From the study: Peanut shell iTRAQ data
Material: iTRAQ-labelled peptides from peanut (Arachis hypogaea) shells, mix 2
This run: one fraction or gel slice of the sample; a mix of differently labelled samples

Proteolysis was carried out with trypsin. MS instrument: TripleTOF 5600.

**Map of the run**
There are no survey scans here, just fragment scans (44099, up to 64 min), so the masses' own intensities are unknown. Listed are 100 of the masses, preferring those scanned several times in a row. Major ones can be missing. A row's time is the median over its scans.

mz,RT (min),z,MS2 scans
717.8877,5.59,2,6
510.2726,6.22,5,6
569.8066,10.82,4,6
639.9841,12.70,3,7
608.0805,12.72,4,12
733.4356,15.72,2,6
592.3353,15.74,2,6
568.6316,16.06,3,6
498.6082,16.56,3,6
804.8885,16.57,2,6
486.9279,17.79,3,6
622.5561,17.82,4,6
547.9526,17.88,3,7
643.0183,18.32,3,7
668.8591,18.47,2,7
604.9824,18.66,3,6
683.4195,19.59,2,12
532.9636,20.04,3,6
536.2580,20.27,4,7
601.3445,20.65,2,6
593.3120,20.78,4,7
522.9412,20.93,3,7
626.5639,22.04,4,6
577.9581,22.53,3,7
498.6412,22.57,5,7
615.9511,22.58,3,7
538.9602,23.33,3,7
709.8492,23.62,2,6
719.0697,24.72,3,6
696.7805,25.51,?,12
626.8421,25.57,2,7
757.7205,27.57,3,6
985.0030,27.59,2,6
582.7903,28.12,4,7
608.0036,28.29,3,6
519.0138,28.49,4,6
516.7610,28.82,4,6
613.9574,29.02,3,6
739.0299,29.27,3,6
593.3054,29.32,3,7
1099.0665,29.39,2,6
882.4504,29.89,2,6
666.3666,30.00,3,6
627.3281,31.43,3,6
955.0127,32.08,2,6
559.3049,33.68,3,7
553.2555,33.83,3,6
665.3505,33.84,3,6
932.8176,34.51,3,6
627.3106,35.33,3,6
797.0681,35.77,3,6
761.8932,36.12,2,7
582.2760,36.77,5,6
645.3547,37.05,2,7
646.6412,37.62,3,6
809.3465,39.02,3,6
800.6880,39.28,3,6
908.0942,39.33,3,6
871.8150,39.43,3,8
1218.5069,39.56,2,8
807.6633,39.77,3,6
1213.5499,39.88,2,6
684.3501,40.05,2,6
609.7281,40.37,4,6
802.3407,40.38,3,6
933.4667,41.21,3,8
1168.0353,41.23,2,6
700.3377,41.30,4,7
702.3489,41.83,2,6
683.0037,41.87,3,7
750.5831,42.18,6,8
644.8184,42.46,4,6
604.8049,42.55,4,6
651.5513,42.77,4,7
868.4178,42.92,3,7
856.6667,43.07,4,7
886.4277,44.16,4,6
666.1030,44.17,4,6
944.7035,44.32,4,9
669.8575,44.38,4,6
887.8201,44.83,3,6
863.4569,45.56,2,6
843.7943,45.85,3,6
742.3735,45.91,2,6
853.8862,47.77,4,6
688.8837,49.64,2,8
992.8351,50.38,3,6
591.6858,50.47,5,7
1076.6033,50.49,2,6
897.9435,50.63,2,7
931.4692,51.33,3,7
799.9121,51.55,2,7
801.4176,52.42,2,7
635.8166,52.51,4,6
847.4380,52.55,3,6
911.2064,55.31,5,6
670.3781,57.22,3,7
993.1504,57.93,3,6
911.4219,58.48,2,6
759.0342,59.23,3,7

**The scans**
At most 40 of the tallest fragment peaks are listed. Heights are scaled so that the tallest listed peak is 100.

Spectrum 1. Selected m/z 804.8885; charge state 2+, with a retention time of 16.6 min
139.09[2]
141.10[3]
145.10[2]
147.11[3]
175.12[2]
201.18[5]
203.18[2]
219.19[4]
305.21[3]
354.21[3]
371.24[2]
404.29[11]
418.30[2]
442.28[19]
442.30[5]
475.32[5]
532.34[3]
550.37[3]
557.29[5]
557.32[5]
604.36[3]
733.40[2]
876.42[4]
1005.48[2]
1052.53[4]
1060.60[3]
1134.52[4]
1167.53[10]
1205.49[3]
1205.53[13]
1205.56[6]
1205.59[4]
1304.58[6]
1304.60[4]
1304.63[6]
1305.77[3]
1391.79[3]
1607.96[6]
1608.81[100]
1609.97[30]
Assignments: 175.12: y1, 371.24: y3, 442.28: y4, 557.29: y5, 876.42: y8, 1005.48: y9, 1134.52: y10, 1205.53: y11, 404.29: b1, 475.32: b2, 604.36: b3, 733.40: b4, 1052.53: b7, 1167.53: b8, 354.21: y3-NH3
Best candidate: (itraq8)-VAEEGFDDAPVR (confidence 99%)
Protein: Transmembrane protein (Ahy_A03g010258, A0A445DLS6)

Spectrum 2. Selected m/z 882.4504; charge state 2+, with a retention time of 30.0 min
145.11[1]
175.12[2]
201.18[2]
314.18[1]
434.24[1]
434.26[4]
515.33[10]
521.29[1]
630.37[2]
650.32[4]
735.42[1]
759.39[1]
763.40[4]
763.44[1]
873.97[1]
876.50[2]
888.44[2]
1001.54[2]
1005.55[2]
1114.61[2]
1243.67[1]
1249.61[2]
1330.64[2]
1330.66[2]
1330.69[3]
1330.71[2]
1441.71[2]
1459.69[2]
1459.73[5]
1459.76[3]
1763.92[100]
Assignments: 175.12: y1, 515.33: y5, 759.39: y7, 888.44: y8, 1001.54: y9, 1114.61: y10, 1243.67: y11, 1330.69: y12, 434.26: b1, 521.29: b2, 650.32: b3, 763.40: b4, 876.50: b5, 1005.55: b6, 1249.61: b8, 314.18: y3-NH3, 735.42: a4, 873.97: p-NH3++
Best candidate: (itraq8)-ESELIEEDALGVR (confidence 99%)
Protein: isopentenyl-diphosphate Delta-isomerase (Ahy_B04g073671, A0A444ZR15)

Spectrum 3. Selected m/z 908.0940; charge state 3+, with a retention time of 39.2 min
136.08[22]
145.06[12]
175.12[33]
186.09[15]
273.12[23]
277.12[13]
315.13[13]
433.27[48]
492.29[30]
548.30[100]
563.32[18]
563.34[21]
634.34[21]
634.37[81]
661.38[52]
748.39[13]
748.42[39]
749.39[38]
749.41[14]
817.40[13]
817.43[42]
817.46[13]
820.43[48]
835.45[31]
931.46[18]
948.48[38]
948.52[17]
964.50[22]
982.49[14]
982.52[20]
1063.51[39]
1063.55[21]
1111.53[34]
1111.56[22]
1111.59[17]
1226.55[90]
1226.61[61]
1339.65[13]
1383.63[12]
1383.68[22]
Assignments: 175.12: y1, 492.29: y4, 634.37: y6, 749.39: y7, 820.43: y8, 948.48: y9, 1063.51: y10, 1339.65: y12, 433.27: b1, 548.30: b2, 661.38: b3, 748.42: b4, 835.45: b5, 982.52: b6, 1111.56: b7, 1383.68: b10, 931.46: y9-NH3, 817.43: b5-H2O, 964.50: b6-H2O, 273.12: int. SGQ, 277.12: int. FE, 315.13: int. DQA, 136.08: imm. Y
Best candidate: (itraq8)-QDISSFESGQIYDQADAAGFIR (confidence 99%)
Protein: argininosuccinate synthase (Ahy_B04g071220, A0A444ZK96)

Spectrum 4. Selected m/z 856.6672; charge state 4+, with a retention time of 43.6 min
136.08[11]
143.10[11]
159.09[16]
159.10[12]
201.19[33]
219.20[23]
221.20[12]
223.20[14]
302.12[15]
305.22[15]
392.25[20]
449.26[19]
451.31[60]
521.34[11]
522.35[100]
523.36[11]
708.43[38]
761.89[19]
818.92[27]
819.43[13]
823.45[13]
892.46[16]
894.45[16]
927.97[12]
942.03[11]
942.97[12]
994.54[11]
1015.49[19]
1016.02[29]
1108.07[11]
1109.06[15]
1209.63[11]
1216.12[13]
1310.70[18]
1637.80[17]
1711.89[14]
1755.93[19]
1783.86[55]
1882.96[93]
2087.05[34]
Assignments: 451.31: y1, 522.35: y2, 708.43: y3, 823.45: y4, 994.54: y6, 1209.63: y9, 449.26: b2, 894.45: b6, 1310.70: b9, 761.89: b11++, 818.92: b12++, 1783.86: b13, 892.46: b13++, 1882.96: b14, 2087.05: b16, 1108.07: b17++, 942.97: y15-NH3++, 136.08: imm. Y, 159.09: imm. W
Best candidate: (itraq8)-SGPYGQIFRPDNFVFGQSGAGNN(deam)WAK(itraq8) (confidence 85%); (itraq8)-SGPYGQIFRPDNFVFGQSGAGNNWAK(itraq8) at M+1 (confidence 10%)
A deamidated peptide is hard to tell from a heavier isotope of the unmodified one.
Protein: Tubulin beta chain (Ahy_B09g100240, A0A444XW61)

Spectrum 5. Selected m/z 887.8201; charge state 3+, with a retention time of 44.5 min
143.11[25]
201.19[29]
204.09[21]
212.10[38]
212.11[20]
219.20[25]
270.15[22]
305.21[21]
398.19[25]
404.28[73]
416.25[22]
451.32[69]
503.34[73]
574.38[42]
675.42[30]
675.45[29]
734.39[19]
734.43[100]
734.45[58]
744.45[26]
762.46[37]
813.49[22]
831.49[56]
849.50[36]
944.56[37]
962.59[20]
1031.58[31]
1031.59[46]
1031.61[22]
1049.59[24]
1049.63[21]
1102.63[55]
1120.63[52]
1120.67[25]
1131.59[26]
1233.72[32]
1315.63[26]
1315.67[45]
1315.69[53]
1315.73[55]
Assignments: 451.32: y1, 734.43: y4, 1315.69: y9, 404.28: b1, 503.34: b2, 574.38: b3, 675.42: b4, 762.46: b5, 849.50: b6, 962.59: b7, 1049.63: b8, 1120.67: b9, 1233.72: b10, 1120.63: y19-H2O++, 744.45: b5-H2O, 831.49: b6-H2O, 944.56: b7-H2O, 1031.61: b8-H2O, 1102.63: b9-H2O, 212.10: int. PN, 305.21: tag ion
Best candidate: (itraq8)-VVATSSISAIIPSPNWPADK(itraq8) (confidence 99%)
Protein: NAD-dependent epimerase/dehydratase domain-containing protein (Ahy_B01g051712, A0A445AMQ8)

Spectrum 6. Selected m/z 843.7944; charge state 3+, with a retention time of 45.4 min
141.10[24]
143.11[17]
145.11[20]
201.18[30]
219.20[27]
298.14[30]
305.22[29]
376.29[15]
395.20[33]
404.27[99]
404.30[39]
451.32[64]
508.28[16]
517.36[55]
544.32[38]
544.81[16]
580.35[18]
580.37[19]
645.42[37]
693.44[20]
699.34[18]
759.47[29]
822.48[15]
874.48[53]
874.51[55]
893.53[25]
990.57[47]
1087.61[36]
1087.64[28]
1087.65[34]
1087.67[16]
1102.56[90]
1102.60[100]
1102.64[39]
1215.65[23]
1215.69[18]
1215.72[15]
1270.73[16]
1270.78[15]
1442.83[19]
Assignments: 451.32: y1, 580.37: y2, 693.44: y3, 822.48: y4, 893.53: y5, 990.57: y6, 1087.64: y7, 544.32: y7++, 404.27: b1, 517.36: b2, 645.42: b3, 759.47: b4, 874.48: b5, 1102.60: b7, 1215.69: b8, 1442.83: b10, 376.29: a1, 508.28: int. PPAEL
Best candidate: (itraq8)-VLQNDIDLLNPPAELEK(itraq8) (confidence 99%)
Protein: 40S ribosomal protein S27 (Ahy_A08g039444, A0A445BWT3)

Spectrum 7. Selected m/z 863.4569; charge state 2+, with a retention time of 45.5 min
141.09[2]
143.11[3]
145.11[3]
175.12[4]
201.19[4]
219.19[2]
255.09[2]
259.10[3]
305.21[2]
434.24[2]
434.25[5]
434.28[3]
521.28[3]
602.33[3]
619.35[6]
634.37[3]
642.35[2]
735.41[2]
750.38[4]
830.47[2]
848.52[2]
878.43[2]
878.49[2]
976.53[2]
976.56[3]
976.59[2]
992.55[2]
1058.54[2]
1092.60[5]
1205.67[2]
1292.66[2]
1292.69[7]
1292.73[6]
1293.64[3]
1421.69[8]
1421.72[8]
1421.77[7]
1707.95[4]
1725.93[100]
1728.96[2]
Assignments: 175.12: y1, 619.35: y5, 750.38: y6, 1092.60: y9, 1205.67: y10, 1292.69: y11, 434.25: b1, 521.28: b2, 634.37: b3, 735.41: b4, 848.52: b5, 976.56: b6, 602.33: y5-NH3, 1421.72: b10-NH3, 1725.93: p, 305.21: tag ion
Best candidate: (itraq8)-ESLTIQMPSFLR (confidence 99%)
Protein: Glucose-1-phosphate adenylyltransferase (Ahy_A03g016516, A0A445E3G2)

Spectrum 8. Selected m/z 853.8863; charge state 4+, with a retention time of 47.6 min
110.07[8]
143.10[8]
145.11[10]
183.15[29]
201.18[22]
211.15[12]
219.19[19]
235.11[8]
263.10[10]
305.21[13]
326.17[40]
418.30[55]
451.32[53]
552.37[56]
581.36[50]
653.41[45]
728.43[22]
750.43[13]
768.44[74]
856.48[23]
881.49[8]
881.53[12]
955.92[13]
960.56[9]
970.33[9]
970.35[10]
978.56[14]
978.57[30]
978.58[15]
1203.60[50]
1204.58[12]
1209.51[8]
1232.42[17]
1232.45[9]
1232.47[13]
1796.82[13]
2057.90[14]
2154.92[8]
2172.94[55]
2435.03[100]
Assignments: 451.32: y1, 552.37: y2, 653.41: y3, 768.44: y4, 881.53: y5, 978.57: y6, 418.30: b1, 581.36: b2, 728.43: b3, 856.48: b4, 1203.60: b7, 1796.82: b12, 955.92: b13++, 2057.90: b14, 2172.94: b15, 2435.03: b17, 750.43: y4-H2O, 960.56: y6-H2O, 2154.92: b15-H2O, 1209.51: b17-NH3++, 211.15: int. PL, 110.07: imm. H, 305.21: tag ion
Best candidate: (itraq8)-LYFQTMDPDHEDNFDFDPLDTTK(itraq8) (confidence 99%)
Protein: Catalase (Ahy_A08g037744, A0A445BRP0)

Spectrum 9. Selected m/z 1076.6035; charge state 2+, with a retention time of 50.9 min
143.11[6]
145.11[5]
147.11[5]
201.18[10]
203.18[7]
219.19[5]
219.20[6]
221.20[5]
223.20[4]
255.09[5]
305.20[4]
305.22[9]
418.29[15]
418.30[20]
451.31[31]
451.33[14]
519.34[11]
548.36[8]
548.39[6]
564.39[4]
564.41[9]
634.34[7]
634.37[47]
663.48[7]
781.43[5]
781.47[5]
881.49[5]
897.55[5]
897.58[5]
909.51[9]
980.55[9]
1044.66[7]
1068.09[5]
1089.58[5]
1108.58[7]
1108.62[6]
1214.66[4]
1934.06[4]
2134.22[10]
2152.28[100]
Assignments: 451.31: y1, 564.41: y2, 663.48: y3, 897.58: y5, 1044.66: y6, 418.30: b1, 519.34: b2, 634.37: b3, 781.43: b4, 909.51: b5, 980.55: b6, 1108.58: b7, 1068.09: p-NH3++
Best candidate: (itraq8)-LTN(deam)FQAQFSFVIK(itraq8) (confidence 99%)
Protein: Legume lectin domain-containing protein (Ahy_A09g041438, A0A445BCR7)

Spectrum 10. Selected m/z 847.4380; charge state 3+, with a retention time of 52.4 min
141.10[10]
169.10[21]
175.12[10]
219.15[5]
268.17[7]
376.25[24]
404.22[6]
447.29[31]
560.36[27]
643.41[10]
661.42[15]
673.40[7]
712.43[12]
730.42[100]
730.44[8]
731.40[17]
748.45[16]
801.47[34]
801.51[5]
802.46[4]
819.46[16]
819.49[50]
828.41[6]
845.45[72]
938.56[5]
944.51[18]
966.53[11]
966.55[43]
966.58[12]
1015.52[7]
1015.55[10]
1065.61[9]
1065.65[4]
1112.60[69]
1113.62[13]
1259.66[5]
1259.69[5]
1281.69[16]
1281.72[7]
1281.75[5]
Assignments: 175.12: y1, 404.22: y4, 673.40: y7, 730.42: y8, 845.45: y9, 944.51: y10, 1015.55: y11, 1112.60: y12, 1259.66: y13, 376.25: b1, 447.29: b2, 560.36: b3, 661.42: b4, 748.45: b5, 819.49: b6, 966.55: b7, 1065.61: b8, 1281.69: b10, 828.41: y9-NH3, 643.41: b4-H2O, 730.44: b5-H2O, 801.47: b6-H2O, 938.56: a7
Best candidate: (itraq8)-AALTSAFVTDFPAVN(deam)GLGVSAAR (confidence 95%)
Protein: Germin-like protein (Ahy_A09g045604, A0A445BMQ6)

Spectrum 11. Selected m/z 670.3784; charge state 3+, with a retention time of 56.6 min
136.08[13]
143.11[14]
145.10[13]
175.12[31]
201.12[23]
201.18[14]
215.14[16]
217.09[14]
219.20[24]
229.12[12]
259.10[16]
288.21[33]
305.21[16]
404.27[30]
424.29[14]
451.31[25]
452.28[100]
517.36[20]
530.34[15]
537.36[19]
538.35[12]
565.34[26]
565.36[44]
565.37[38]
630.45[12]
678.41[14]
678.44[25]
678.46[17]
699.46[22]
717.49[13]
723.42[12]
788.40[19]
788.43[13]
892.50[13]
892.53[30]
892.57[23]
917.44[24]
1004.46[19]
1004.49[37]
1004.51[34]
Assignments: 175.12: y1, 288.21: y2, 530.34: y4, 788.40: y6, 917.44: y7, 1004.49: y8, 452.28: b1, 565.36: b2, 678.44: b3, 892.53: b5, 424.29: a1, 537.36: a2, 229.12: int. DI, 305.21: tag ion
Best candidate: (itraq8)-FILVDISEEEIELR (confidence 99%)
Protein: 2-hydroxyacyl-CoA lyase (Ahy_B05g074426, A0A444YYV3)

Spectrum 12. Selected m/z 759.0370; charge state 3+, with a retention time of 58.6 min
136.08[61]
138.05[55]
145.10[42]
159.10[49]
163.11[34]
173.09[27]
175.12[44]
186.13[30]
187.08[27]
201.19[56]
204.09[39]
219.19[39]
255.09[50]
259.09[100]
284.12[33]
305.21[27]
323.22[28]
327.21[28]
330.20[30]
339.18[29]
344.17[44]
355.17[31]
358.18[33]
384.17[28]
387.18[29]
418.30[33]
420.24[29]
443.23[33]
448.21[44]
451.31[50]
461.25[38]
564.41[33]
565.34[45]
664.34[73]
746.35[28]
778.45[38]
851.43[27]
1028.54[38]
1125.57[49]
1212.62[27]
Assignments: 461.25: y5, 1028.54: y10, 1125.57: y11, 1212.62: y12, 443.23: b4, 746.35: b7-H2O
Best candidate: (ac)-MLGVFSSSIVSPPEELVAAGSR (confidence 60%)
Protein: DUF3700 domain-containing protein (Ahy_B04g069402, A0A444ZCH6), if the peptide is right

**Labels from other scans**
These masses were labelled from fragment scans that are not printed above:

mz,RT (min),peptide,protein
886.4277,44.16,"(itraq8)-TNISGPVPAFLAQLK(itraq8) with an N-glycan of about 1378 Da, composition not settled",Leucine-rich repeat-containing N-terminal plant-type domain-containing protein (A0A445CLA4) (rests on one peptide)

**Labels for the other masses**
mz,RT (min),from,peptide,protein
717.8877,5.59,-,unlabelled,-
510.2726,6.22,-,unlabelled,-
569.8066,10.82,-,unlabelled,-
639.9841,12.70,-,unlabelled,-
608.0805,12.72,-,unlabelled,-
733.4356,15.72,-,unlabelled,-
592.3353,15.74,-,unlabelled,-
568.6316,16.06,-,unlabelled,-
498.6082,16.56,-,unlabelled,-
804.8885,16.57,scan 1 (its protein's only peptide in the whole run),(itraq8)-VAEEGFDDAPVR,Transmembrane protein (A0A445DLS6) (rests on one peptide)
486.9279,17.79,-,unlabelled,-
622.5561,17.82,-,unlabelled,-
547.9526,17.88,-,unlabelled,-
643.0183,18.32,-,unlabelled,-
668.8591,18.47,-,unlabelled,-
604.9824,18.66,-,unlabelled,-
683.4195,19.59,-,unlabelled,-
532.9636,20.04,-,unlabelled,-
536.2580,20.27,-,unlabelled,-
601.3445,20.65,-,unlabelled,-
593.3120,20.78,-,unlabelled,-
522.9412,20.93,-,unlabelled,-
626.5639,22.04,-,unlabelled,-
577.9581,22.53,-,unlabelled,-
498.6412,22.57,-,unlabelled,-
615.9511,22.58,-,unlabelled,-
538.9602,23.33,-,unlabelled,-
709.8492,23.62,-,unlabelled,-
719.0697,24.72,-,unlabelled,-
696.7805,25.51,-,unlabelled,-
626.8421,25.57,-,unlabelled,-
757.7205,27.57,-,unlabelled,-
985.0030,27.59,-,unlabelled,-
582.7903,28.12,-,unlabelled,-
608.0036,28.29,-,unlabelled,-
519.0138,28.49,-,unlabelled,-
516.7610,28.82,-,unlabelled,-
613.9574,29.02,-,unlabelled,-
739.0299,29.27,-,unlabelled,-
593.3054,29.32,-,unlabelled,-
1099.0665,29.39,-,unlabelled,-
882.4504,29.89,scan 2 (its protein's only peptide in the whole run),(itraq8)-ESELIEEDALGVR,isopentenyl-diphosphate Delta-isomerase (A0A444ZR15) (rests on one peptide)
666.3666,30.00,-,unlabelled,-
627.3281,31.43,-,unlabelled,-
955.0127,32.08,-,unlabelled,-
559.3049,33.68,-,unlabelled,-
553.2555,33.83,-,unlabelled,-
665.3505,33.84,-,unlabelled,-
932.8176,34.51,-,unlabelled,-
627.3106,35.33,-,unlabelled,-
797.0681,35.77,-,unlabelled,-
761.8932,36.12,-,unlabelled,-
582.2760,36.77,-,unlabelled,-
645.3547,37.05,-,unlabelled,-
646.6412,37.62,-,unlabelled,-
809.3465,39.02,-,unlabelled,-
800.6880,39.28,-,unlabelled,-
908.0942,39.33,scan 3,(itraq8)-QDISSFESGQIYDQADAAGFIR,argininosuccinate synthase (A0A444ZK96)
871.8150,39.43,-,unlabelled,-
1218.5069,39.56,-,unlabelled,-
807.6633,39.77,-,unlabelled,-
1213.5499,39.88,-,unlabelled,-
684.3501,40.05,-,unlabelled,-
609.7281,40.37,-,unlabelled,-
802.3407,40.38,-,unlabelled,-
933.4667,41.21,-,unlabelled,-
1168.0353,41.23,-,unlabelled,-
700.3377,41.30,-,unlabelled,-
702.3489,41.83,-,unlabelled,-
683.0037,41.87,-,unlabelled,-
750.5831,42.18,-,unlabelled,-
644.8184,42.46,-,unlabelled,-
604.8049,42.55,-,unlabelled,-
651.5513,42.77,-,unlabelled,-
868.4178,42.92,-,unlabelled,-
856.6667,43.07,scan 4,(itraq8)-SGPYGQIFRPDNFVFGQSGAGNN(deam)WAK(itraq8),Tubulin beta chain (A0A444XW61)
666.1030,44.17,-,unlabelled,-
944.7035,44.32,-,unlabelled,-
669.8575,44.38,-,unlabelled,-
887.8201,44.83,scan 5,(itraq8)-VVATSSISAIIPSPNWPADK(itraq8),NAD-dependent epimerase/dehydratase domain-containing protein (A0A445AMQ8)
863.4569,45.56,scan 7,(itraq8)-ESLTIQMPSFLR,Glucose-1-phosphate adenylyltransferase (A0A445E3G2)
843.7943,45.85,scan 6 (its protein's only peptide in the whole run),(itraq8)-VLQNDIDLLNPPAELEK(itraq8),40S ribosomal protein S27 (A0A445BWT3) (rests on one peptide)
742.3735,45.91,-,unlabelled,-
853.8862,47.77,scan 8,(itraq8)-LYFQTMDPDHEDNFDFDPLDTTK(itraq8),Catalase (A0A445BRP0)
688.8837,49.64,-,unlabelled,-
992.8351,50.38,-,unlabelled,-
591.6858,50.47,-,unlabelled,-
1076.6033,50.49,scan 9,(itraq8)-LTN(deam)FQAQFSFVIK(itraq8),Legume lectin domain-containing protein (A0A445BCR7)
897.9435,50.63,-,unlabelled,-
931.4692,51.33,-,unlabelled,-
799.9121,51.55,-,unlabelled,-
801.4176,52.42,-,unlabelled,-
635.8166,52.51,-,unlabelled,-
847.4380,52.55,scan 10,(itraq8)-AALTSAFVTDFPAVN(deam)GLGVSAAR,Germin-like protein (A0A445BMQ6)
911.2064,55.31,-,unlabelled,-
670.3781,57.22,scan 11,(itraq8)-FILVDISEEEIELR,2-hydroxyacyl-CoA lyase (A0A444YYV3)
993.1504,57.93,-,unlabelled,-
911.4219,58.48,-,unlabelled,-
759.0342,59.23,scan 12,(ac)-MLGVFSSSIVSPPEELVAAGSR (uncertain),"DUF3700 domain-containing protein (A0A444ZCH6), if the peptide is right"

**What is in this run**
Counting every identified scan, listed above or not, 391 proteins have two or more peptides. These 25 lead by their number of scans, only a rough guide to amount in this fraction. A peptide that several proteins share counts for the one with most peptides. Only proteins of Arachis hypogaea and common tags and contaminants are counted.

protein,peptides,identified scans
"Legume lectin domain-containing protein (Ahy_A09g041438, A0A445BCR7)",10,154
"Lectin (Ahy_B09g098987, A0A444XSL0)",6,117
Alpha-methyl-mannoside-specific lectin (Q70DJ5),10,78
"Actin (Ahy_A10g048551, A0A445B5F8)",11,45
"Uncharacterized protein (Ahy_B04g069270, A0A444ZC42)",3,43
"Malate dehydrogenase (Ahy_A03g014799, A0A445DYK2)",12,40
"Dihydrolipoyl dehydrogenase (Ahy_B01g055422, A0A445AW73)",4,40
"Lipoxygenase (DS421_19g647410, A0A6B9V5K7)",14,34
"5-methyltetrahydropteroyltriglutamate--homocysteine S-methyltransferase (Ahy_A06g029153, A0A445CSG3)",8,34
"Phosphoglycerate kinase (Ahy_B08g090732, A0A444Y0J8)",6,33
"33 kDa subunit of oxygen evolving system of photosystem II (Ahy_A07g031238, A0A445C3D7)",4,30
"Small ribosomal subunit protein uS10 domain-containing protein (Ahy_A02g009160, A0A445EG00)",2,29
"60S acidic ribosomal protein P0 (Ahy_B06g085769, A0A444YVI6)",3,28
"Lipoxygenase (Ahy_A09g045482, A0A445BMH6)",12,25
"Uncharacterized protein (Ahy_A04g017726, A0A444ZQ84)",4,25
"Uncharacterized protein (DS421_19g665770, A0A6B9VBK0)",3,25
"Heat shock cognate 70 kDa protein (Ahy_B03g068396, A0A445A9Y6)",8,24
"Cysteine synthase (Ahy_A09g044323, A0A445BK32)",5,23
"Cupin type-1 domain-containing protein (Ahy_A03g010686, A0A445DN63)",4,23
"V-type proton ATPase catalytic subunit A (Ahy_A04g021649, A0A445DLJ6)",3,23
"Legume lectin domain-containing protein (Ahy_A07g036504, A0A445CGB9)",3,22
"Catalase (Ahy_A08g037744, A0A445BRP0)",7,21
"Tubulin beta chain (Ahy_B09g100240, A0A444XW61)",7,21
"Endoplasmin homolog (Ahy_A07g034704, A0A445CCH7)",6,21
"Fructose-bisphosphate aldolase (Ahy_A07g032979, T2B9M0)",6,21